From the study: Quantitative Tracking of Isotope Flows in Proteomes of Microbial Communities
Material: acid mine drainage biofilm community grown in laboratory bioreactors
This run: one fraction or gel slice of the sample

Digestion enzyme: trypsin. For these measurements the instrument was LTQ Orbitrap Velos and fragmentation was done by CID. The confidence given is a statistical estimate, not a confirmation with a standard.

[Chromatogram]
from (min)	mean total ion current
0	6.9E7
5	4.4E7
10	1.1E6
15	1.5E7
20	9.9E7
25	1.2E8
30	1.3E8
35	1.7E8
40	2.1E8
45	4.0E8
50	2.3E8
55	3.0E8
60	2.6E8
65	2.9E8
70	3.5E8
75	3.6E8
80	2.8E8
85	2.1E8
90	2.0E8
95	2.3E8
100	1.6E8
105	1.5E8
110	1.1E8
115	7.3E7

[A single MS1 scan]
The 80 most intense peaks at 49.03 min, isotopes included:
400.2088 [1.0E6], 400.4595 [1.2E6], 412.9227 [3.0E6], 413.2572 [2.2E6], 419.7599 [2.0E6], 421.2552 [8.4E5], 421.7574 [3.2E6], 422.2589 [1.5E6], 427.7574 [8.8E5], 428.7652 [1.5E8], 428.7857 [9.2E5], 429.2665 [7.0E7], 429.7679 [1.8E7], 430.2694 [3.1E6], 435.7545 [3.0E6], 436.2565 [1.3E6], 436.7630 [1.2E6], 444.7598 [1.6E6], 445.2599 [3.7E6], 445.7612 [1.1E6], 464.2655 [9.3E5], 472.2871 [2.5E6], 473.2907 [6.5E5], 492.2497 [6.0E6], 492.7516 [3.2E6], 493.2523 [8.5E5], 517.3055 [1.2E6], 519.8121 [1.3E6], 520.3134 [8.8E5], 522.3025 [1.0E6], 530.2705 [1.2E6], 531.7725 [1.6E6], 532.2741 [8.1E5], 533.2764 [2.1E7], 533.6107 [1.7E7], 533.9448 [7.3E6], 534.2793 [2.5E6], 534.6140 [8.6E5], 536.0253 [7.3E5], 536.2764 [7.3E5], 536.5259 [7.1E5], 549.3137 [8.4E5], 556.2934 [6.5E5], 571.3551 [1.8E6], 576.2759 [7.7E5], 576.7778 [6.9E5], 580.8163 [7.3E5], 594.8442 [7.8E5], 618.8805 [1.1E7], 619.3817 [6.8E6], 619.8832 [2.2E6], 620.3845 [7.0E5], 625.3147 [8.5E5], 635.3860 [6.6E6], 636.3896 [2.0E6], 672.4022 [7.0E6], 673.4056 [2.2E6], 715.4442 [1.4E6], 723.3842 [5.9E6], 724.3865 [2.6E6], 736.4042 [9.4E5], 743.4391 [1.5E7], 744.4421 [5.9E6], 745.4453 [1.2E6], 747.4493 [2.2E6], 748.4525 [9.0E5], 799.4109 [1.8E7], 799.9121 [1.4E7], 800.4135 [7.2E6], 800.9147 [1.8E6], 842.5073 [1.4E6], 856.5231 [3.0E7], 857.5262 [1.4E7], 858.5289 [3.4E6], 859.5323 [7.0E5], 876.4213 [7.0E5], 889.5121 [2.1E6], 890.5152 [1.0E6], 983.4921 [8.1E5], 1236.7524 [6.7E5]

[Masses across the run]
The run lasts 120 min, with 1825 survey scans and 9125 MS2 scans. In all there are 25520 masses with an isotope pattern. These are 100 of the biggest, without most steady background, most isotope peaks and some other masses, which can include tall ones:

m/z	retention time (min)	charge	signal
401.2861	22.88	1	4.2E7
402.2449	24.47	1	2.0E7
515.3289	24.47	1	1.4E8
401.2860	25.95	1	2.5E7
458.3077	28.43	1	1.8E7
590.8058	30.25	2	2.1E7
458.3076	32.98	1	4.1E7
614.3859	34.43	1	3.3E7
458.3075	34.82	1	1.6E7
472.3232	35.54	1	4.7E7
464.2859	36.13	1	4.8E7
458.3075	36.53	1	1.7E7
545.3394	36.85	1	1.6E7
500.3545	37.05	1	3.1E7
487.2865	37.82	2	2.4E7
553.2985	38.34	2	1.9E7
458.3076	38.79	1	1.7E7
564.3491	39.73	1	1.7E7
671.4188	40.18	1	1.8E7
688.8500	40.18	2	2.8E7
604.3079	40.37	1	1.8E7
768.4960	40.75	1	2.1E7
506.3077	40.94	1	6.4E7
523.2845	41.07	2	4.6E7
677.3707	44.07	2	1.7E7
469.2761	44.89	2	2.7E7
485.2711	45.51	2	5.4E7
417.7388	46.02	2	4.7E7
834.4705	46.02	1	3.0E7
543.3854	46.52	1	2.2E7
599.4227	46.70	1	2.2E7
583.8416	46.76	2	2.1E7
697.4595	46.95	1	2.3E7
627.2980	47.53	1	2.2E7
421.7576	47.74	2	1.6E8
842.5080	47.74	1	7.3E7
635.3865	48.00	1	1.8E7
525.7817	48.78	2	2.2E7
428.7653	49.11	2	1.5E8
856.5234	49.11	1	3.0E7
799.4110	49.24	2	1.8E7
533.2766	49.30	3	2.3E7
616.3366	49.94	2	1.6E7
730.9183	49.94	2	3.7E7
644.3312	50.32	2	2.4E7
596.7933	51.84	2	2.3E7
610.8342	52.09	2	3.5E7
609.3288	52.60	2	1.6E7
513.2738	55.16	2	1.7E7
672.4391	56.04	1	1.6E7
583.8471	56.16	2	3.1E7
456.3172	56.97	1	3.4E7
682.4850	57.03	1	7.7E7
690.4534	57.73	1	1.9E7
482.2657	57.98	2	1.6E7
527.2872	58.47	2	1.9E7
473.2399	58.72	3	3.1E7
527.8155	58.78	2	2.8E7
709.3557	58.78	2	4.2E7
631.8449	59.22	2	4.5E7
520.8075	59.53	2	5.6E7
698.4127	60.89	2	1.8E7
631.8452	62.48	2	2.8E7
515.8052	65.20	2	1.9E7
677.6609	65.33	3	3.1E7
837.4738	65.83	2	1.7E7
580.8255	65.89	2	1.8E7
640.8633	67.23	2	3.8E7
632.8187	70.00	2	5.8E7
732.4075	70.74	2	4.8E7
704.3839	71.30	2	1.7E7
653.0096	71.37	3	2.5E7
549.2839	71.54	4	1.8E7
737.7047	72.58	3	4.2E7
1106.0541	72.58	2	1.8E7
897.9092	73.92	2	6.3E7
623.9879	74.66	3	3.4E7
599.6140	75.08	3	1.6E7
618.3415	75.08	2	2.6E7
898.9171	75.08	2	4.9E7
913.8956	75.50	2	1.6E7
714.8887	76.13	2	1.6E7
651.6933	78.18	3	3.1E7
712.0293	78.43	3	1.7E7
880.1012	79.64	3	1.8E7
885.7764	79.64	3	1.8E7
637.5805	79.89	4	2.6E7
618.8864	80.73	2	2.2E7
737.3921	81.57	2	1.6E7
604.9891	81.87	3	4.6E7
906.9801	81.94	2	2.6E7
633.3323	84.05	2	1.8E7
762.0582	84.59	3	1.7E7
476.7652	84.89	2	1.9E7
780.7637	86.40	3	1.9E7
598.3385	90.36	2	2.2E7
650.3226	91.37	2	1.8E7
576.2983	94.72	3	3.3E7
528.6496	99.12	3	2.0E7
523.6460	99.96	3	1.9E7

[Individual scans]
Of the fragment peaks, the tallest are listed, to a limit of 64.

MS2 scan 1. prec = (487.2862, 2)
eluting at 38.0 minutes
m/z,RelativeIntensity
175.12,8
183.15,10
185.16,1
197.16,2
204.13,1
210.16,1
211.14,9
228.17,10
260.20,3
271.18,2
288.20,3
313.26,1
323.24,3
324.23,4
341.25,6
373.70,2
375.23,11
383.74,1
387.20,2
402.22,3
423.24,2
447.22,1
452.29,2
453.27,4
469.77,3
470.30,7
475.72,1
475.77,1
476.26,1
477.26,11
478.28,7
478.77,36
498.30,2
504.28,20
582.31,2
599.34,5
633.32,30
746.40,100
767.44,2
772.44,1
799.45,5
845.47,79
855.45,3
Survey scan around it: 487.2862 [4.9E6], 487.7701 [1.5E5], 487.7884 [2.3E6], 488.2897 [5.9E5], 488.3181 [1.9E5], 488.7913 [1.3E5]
First choice: KVIEESIR - 99%
Fragment assignments:
175.12: y1 +R
288.20: y2 +I
375.23: y3 +S
504.28: y4 +E
633.32: y5 +E
746.40: y6 +I
373.70: y6++
845.47: y7 +V
423.24: y7++
228.17: b2 +KV
341.25: b3 +I
470.30: b4 +E
599.34: b5 +E
799.45: b7 +SI
271.18: y2-NH3
210.16: b2-H2O
211.14: b2-NH3
323.24: b3-H2O
324.23: b3-NH3
452.29: b4-H2O
453.27: b4-NH3
582.31: b5-NH3
313.26: a3
478.28: precursor-H2O++
478.77: precursor-NH3++

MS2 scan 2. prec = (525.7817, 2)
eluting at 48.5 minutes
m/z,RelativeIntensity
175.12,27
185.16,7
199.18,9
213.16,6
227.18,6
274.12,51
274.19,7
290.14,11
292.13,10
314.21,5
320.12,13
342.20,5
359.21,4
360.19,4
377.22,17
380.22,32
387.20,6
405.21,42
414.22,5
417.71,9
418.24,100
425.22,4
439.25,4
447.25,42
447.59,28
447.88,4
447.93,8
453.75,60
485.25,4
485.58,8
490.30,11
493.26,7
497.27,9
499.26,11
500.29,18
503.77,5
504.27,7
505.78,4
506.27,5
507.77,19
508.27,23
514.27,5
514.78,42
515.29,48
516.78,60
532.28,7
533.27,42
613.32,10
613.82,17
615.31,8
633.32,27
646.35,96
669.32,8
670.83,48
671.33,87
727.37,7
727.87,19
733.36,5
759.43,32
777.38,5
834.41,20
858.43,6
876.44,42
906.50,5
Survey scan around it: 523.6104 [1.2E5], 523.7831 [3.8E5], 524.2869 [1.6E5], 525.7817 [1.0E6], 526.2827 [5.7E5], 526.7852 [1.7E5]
First choice: GSFLIDKN[+0.9840]R - 99%
Fragment assignments:
175.12: y1 +R
290.14: y2 +N[+0.9840]
418.24: y3 +K
533.27: y4 +D
646.35: y5 +I
759.43: y6 +L
380.22: y6++
906.50: y7 +F
453.75: y7++
497.27: y8++ +S
292.13: b3 +GSF
405.21: b4 +L
633.32: b6 +ID
876.44: b8 +KN[+0.9840]
274.12: b3-H2O
387.20: b4-H2O
500.29: b5-H2O
615.31: b6-H2O
858.43: b8-H2O
377.22: a4
516.78: precursor-H2O++
199.18: int. LI-CO
227.18: int. LI
342.20: int. LID

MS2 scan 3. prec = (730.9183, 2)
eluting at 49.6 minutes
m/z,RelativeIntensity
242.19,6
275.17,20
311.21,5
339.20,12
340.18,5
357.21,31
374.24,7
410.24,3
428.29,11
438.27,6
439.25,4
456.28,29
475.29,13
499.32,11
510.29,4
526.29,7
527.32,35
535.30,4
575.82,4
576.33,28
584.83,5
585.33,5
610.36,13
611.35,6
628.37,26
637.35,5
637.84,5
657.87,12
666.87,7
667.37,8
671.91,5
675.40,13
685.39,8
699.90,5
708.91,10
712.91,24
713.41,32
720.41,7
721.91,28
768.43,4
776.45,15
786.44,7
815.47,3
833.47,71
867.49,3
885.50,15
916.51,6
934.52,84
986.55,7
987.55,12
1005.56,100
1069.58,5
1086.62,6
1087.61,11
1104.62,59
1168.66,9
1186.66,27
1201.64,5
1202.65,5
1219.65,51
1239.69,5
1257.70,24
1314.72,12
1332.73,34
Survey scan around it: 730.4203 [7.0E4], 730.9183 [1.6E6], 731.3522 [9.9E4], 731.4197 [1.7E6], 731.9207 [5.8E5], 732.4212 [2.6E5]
First choice: KLDVATGTVTTVAGK - 99%
Fragment assignments:
275.17: y3 +AGK
374.24: y4 +V
475.29: y5 +T
576.33: y6 +T
675.40: y7 +V
776.45: y8 +T
833.47: y9 +G
934.52: y10 +T
1005.56: y11 +A
1104.62: y12 +V
1219.65: y13 +D
1332.73: y14 +L
666.87: y14++
242.19: b2 +KL
357.21: b3 +D
456.28: b4 +V
527.32: b5 +A
628.37: b6 +T
685.39: b7 +G
786.44: b8 +T
885.50: b9 +V
986.55: b10 +T
1087.61: b11 +T
1186.66: b12 +V
1257.70: b13 +A
1314.72: b14 +G
657.87: b14++
815.47: y9-H2O
916.51: y10-H2O
987.55: y11-H2O
1086.62: y12-H2O
1201.64: y13-H2O
339.20: b3-H2O
340.18: b3-NH3
438.27: b4-H2O
439.25: b4-NH3
510.29: b5-NH3
610.36: b6-H2O
667.37: b7-H2O
768.43: b8-H2O
867.49: b9-H2O
1069.58: b11-H2O
535.30: b11-H2O++
1168.66: b12-H2O
584.83: b12-H2O++
1239.69: b13-H2O
428.29: a4
499.32: a5
721.91: precursor-H2O++
585.33: b12-H2O++ isotope
1202.65: y13-H2O isotope

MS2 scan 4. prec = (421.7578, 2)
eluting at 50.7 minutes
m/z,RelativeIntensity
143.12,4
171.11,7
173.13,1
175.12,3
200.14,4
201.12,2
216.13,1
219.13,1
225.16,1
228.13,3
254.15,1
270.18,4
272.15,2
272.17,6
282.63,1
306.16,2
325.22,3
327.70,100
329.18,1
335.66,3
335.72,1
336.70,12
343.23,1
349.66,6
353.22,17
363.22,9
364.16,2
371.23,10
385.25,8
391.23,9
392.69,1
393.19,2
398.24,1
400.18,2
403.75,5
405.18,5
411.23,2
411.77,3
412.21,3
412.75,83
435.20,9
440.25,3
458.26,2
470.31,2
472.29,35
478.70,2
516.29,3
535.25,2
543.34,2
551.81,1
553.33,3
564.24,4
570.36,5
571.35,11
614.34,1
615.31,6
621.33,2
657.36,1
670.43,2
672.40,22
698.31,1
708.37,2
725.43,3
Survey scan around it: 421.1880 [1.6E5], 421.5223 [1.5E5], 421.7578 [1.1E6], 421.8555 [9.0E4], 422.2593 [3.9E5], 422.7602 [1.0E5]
First choice: VATVSLPR - 98%
Fragment assignments:
175.12: y1 +R
272.17: y2 +P
385.25: y3 +L
472.29: y4 +S
672.40: y6 +TV
336.70: y6++
171.11: b2 +VA
371.23: b4 +TV
458.26: b5 +S
228.13: y4-NH3++
327.70: y6-H2O++
725.43: y7-H2O
363.22: y7-H2O++
254.15: b3-H2O
353.22: b4-H2O
440.25: b5-H2O
553.33: b6-H2O
143.12: a2
343.23: a4
412.75: precursor-H2O++
173.13: int. TV-CO
201.12: int. TV

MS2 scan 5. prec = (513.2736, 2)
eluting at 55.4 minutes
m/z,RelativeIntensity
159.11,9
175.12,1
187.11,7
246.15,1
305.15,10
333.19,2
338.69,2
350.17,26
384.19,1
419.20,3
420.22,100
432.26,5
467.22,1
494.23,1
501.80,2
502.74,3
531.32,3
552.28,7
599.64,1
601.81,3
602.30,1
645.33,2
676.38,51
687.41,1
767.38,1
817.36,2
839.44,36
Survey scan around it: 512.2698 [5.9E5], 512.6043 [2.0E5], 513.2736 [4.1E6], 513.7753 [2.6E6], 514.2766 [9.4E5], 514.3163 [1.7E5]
First choice: SVYPYQIR - 90%
Fragment assignments:
175.12: y1 +R
676.38: y5
338.69: y5++
839.44: y6 +Y
420.22: y6++
187.11: b2 +SV
350.17: b3 +Y
159.11: a2

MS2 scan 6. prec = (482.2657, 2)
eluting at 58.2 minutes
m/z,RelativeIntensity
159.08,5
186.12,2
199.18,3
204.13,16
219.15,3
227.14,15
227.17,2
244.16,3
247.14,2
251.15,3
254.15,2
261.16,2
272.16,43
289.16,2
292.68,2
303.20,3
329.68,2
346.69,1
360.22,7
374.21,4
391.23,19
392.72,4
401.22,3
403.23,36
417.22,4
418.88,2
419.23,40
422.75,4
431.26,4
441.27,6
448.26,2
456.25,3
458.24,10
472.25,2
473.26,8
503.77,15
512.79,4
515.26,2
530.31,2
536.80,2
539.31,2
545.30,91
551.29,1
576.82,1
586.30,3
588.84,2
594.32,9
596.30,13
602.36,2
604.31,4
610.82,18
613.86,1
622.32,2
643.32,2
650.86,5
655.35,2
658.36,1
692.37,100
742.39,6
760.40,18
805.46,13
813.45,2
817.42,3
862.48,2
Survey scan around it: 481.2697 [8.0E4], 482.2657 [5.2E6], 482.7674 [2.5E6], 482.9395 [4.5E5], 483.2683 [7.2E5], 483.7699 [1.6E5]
First choice: TGLFGGAGVGK - 99%
Fragment assignments:
204.13: y2 +GK
303.20: y3 +V
360.22: y4 +G
431.26: y5 +A
545.30: y7 +GG
692.37: y8 +F
346.69: y8++
805.46: y9 +L
403.23: y9++
862.48: y10 +G
159.08: b2 +TG
272.16: b3 +L
419.23: b4 +F
604.31: b7 +GGA
760.40: b9 +GV
817.42: b10 +G
186.12: y2-H2O
254.15: b3-H2O
401.22: b4-H2O
458.24: b5-H2O
515.26: b6-H2O
586.30: b7-H2O
643.32: b8-H2O
742.39: b9-H2O
244.16: a3
391.23: a4
473.26: precursor-H2O++
261.16: int. LF

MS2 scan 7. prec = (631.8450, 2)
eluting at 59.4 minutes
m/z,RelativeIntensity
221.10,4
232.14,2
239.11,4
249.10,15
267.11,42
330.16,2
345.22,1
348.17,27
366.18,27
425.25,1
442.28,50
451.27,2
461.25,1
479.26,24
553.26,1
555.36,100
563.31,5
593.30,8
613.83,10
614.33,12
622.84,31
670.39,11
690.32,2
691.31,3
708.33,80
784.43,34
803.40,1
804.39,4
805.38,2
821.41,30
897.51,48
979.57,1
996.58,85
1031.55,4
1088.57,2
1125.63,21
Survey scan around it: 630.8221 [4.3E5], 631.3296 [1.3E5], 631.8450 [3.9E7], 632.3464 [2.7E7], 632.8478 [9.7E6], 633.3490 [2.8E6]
First choice: HQ[+0.9840]VINDLPLGR - 99%
Fragment assignments:
232.14: y2 +GR
345.22: y3 +L
442.28: y4 +P
555.36: y5 +L
670.39: y6 +D
784.43: y7 +N
897.51: y8 +I
996.58: y9 +V
1125.63: y10 +Q[+0.9840]
563.31: y10++
267.11: b2 +HQ[+0.9840]
366.18: b3 +V
479.26: b4 +I
593.30: b5 +N
708.33: b6 +D
821.41: b7 +L
1031.55: b9 +PL
1088.57: b10 +G
425.25: y4-NH3
249.10: b2-H2O
348.17: b3-H2O
461.25: b4-H2O
690.32: b6-H2O
691.31: b6-NH3
803.40: b7-H2O
804.39: b7-NH3
239.11: a2
451.27: a4
622.84: precursor-H2O++

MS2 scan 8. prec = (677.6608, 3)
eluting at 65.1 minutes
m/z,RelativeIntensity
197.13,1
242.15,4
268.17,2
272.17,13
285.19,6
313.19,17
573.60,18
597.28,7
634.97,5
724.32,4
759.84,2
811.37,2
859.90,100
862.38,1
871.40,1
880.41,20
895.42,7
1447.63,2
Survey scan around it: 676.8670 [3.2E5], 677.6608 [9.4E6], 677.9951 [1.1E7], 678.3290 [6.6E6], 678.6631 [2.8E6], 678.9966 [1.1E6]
First choice: GALAPGMDDGIGGAASFRDPR - 60%; alternatively something else - 40%
Fragment assignments:
272.17: y2 +PR
811.37: y16++
859.90: y17++ +P
895.42: y18++ +A
597.28: y18+++
634.97: y19+++ +L
242.15: b3 +GAL
313.19: b4 +A
880.41: b19++
871.40: b19-H2O++
285.19: a4

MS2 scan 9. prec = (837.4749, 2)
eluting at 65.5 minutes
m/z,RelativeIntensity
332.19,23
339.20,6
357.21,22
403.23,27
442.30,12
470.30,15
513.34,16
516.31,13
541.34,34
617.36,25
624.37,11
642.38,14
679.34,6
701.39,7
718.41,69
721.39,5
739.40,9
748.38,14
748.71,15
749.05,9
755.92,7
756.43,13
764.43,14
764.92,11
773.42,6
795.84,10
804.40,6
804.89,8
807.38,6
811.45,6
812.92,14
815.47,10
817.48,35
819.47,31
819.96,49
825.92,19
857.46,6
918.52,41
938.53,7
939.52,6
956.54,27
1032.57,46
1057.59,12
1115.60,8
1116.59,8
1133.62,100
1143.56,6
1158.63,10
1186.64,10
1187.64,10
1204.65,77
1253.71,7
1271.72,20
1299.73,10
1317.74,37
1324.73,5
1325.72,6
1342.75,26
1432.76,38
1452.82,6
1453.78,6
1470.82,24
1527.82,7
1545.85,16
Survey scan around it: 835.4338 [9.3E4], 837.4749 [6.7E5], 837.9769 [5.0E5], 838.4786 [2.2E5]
First choice: KIDLATNTVTTLAGAGK - 99%
Fragment assignments:
332.19: y4
403.23: y5 +A
516.31: y6 +L
617.36: y7 +T
718.41: y8 +T
817.48: y9 +V
918.52: y10 +T
1032.57: y11 +N
1133.62: y12 +T
1204.65: y13 +A
1317.74: y14 +L
1432.76: y15 +D
1545.85: y16 +I
773.42: y16++
357.21: b3 +KID
470.30: b4 +L
541.34: b5 +A
642.38: b6 +T
756.43: b7 +N
857.46: b8 +T
956.54: b9 +V
1057.59: b10 +T
1158.63: b11 +T
1271.72: b12 +L
1342.75: b13 +A
1470.82: b15 +GA
764.43: b16++ +G
701.39: y8-NH3
1115.60: y12-H2O
1116.59: y12-NH3
1186.64: y13-H2O
1187.64: y13-NH3
1299.73: y14-H2O
764.92: y16-NH3++
339.20: b3-H2O
624.37: b6-H2O
739.40: b7-NH3
938.53: b9-H2O
939.52: b9-NH3
1253.71: b12-H2O
1325.72: b13-NH3
1452.82: b15-H2O
1453.78: b15-NH3
442.30: a4
513.34: a5

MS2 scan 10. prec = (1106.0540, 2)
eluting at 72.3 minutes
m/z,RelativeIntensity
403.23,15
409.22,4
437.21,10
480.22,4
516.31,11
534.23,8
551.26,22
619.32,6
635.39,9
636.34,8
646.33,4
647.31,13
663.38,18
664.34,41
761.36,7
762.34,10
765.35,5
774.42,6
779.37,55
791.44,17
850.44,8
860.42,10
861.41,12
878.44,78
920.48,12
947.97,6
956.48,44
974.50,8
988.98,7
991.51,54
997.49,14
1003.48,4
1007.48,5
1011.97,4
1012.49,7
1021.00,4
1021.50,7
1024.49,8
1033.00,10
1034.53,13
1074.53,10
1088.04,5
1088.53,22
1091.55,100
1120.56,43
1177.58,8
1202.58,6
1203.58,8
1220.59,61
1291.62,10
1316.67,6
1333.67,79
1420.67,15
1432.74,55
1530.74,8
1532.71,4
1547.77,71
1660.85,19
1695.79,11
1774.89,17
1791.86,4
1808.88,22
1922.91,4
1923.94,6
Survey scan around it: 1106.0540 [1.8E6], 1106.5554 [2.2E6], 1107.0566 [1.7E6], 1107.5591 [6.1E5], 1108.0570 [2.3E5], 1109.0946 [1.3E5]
First choice: LGEHNIDVLEGNEQFINAAK - 99%
Fragment assignments:
403.23: y4
516.31: y5 +I
663.38: y6 +F
791.44: y7 +Q
920.48: y8 +E
1034.53: y9 +N
1091.55: y10 +G
1220.59: y11 +E
1333.67: y12 +L
1432.74: y13 +V
1547.77: y14 +D
1660.85: y15 +I
1774.89: y16 +N
956.48: y17++ +H
1021.00: y18++ +E
437.21: b4
551.26: b5 +N
664.34: b6 +I
779.37: b7 +D
878.44: b8 +V
991.51: b9 +L
1120.56: b10 +E
1177.58: b11 +G
1291.62: b12 +N
1420.67: b13 +E
1695.79: b15 +QF
1808.88: b16 +I
1922.91: b17 +N
997.49: b18++ +A
1033.00: b19++ +A
1202.58: y11-H2O
947.97: y17-NH3++
1012.49: y18-NH3++
534.23: b5-NH3
647.31: b6-NH3
761.36: b7-H2O
762.34: b7-NH3
860.42: b8-H2O
861.41: b8-NH3
974.50: b9-NH3
1791.86: b16-NH3
1024.49: b19-NH3++
409.22: a4
850.44: a8
480.22: int. HNID
1021.50: y18++ isotope
1203.58: y11-H2O isotope

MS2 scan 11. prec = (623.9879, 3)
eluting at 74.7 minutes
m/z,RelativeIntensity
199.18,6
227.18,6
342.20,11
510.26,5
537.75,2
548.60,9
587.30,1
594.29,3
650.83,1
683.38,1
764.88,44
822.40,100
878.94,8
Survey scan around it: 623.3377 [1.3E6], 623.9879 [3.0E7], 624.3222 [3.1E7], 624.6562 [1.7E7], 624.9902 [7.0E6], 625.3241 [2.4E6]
First choice: ILDPMIIGEEHYNVAR - 90%
Fragment assignments:
537.75: y9++
594.29: y10++ +I
650.83: y11++ +I
764.88: y13++ +PM
510.26: y13+++
822.40: y14++ +D
548.60: y14+++
878.94: y15++ +L
227.18: b2 +IL
342.20: b3 +D
683.38: b6 +PMI
199.18: a2

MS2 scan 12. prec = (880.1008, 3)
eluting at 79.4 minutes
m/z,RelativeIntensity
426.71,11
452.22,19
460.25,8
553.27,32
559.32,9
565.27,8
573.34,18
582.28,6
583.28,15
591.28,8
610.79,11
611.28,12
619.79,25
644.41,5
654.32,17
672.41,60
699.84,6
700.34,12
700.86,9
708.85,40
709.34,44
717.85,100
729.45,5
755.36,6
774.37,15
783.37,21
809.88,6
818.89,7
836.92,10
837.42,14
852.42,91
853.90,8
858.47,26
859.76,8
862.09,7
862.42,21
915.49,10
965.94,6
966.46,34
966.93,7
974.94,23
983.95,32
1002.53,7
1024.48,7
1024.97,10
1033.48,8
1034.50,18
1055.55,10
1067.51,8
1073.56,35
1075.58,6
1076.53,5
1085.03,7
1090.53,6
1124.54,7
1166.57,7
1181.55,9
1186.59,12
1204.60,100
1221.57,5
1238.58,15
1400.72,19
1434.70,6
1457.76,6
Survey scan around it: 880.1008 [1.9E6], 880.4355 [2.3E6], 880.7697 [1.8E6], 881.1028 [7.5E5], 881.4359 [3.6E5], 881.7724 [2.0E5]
First choice: IGAFALVGEGSAMPVGGGTNPTTTYNR - 99%
Fragment assignments:
452.22: y3 +YNR
553.27: y4 +T
654.32: y5 +T
755.36: y6 +T
852.42: y7 +P
426.71: y7++
966.46: y8 +N
1067.51: y9 +T
1124.54: y10 +G
1181.55: y11 +G
591.28: y11++
1238.58: y12 +G
619.79: y12++
1434.70: y14 +PV
717.85: y14++
783.37: y15++ +M
818.89: y16++ +A
983.95: y20++
1033.48: y21++ +V
460.25: b5
573.34: b6 +L
672.41: b7 +V
858.47: b9 +GE
915.49: b10 +G
1002.53: b11 +S
1073.56: b12 +A
1204.60: b13 +M
1400.72: b15 +PV
582.28: y11-H2O++
610.79: y12-H2O++
611.28: y12-NH3++
708.85: y14-H2O++
709.34: y14-NH3++
774.37: y15-H2O++
809.88: y16-H2O++
853.90: y17-NH3++
974.94: y20-H2O++
1024.48: y21-H2O++
1024.97: y21-NH3++
1055.55: b12-H2O
1186.59: b13-H2O
644.41: a7

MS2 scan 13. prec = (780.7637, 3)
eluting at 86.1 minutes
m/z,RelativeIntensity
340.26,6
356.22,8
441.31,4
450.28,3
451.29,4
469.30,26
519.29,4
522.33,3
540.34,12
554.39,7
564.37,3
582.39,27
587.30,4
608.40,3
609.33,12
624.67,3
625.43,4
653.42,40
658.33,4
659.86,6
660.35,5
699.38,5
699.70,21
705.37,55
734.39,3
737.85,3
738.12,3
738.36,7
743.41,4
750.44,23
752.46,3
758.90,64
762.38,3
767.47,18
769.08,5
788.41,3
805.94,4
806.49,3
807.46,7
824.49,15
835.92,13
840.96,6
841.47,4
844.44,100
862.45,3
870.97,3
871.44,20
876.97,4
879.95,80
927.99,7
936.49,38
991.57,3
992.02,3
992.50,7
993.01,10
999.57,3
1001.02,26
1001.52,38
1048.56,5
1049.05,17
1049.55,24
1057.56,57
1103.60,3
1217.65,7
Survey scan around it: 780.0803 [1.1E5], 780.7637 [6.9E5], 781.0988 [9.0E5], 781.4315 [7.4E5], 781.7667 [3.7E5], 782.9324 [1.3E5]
First choice: IILELANGPTTPEADEILFKR - 99%
Fragment assignments:
450.28: y3 +FKR
1217.65: y10
609.33: y10++
659.86: y11++ +T
758.90: y13++ +PT
844.44: y15++ +NG
879.95: y16++ +A
936.49: y17++ +L
1001.02: y18++ +E
1057.56: y19++ +L
705.37: y19+++
340.26: b3 +IIL
469.30: b4 +E
582.39: b5 +L
653.42: b6 +A
767.47: b7 +N
824.49: b8 +G
835.92: y15-NH3++
871.44: y16-NH3++
927.99: y17-NH3++
992.02: y18-H2O++
992.50: y18-NH3++
1048.56: y19-H2O++
1049.05: y19-NH3++
451.29: b4-H2O
564.37: b5-H2O
750.44: b7-NH3
807.46: b8-NH3
441.31: a4
554.39: a5
625.43: a6
356.22: int. ILE
993.01: y18-NH3++ isotope
1001.52: y18++ isotope
1049.55: y19-NH3++ isotope

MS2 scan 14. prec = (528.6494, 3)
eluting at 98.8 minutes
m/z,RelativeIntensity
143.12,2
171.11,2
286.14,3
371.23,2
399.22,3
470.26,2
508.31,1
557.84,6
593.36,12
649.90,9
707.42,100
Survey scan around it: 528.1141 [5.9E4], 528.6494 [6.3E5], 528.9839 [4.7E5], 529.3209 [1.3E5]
First choice: GIDLAVASIINELKK - 90%
Fragment assignments:
508.31: y9++
557.84: y10++ +V
593.36: y11++ +A
649.90: y12++ +L
707.42: y13++ +D
171.11: b2 +GI
286.14: b3 +D
399.22: b4 +L
470.26: b5 +A
143.12: a2
371.23: a4

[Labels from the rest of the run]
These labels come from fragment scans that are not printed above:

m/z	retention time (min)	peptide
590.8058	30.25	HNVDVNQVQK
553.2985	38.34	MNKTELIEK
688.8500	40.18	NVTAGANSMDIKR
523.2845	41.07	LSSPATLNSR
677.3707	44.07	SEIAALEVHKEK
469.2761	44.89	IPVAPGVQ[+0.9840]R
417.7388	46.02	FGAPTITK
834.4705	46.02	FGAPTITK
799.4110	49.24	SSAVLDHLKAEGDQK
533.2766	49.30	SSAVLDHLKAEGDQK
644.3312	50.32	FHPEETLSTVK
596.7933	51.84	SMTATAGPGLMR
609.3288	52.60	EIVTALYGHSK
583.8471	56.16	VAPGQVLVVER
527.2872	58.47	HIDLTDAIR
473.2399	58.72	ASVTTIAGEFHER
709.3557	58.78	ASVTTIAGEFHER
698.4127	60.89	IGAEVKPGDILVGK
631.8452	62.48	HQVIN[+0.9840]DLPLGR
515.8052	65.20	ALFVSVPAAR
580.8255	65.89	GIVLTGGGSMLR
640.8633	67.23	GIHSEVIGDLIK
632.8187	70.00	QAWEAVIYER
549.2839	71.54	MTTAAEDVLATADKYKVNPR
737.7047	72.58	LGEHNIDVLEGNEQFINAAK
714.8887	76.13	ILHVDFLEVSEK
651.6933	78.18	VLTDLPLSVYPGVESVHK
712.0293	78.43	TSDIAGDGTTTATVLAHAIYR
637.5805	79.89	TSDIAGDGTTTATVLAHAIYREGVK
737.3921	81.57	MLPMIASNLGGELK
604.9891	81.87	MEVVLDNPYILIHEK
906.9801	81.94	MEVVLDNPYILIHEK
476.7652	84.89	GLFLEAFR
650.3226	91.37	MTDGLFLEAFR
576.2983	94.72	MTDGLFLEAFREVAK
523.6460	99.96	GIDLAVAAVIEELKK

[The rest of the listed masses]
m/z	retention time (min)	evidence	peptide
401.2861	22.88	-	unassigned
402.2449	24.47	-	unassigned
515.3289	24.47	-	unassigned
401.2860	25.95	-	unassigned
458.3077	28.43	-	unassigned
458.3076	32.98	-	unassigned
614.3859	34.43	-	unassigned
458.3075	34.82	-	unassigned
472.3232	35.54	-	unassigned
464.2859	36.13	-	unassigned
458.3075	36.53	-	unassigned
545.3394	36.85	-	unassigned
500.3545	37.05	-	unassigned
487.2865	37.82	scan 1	KVIEESIR
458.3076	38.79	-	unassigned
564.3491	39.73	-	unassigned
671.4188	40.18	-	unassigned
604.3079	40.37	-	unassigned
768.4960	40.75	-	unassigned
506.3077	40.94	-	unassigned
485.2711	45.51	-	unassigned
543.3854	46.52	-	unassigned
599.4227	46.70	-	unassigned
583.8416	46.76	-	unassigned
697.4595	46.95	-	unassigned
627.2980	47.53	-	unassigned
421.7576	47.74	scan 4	VATVSLPR
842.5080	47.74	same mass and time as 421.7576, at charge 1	VATVSLPR
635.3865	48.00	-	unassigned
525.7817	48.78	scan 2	GSFLIDKN[+0.9840]R
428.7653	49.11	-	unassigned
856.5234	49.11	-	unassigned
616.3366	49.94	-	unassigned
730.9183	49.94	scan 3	KLDVATGTVTTVAGK
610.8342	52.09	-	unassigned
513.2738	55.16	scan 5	SVYPYQIR
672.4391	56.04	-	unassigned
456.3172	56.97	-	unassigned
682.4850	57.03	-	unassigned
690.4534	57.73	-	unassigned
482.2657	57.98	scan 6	TGLFGGAGVGK
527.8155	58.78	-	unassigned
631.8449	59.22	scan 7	HQ[+0.9840]VINDLPLGR
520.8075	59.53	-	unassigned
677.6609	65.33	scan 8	GALAPGMDDGIGGAASFRDPR (uncertain)
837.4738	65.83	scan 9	KIDLATNTVTTLAGAGK
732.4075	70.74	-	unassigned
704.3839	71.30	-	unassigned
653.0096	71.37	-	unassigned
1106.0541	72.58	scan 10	LGEHNIDVLEGNEQFINAAK
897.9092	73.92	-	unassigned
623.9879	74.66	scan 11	ILDPMIIGEEHYNVAR
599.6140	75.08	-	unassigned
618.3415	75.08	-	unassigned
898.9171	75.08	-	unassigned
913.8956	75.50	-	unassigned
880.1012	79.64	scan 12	IGAFALVGEGSAMPVGGGTNPTTTYNR
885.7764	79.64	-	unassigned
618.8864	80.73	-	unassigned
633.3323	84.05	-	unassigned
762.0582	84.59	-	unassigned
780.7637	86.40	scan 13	IILELANGPTTPEADEILFKR
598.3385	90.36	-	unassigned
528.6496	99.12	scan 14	GIDLAVASIINELKK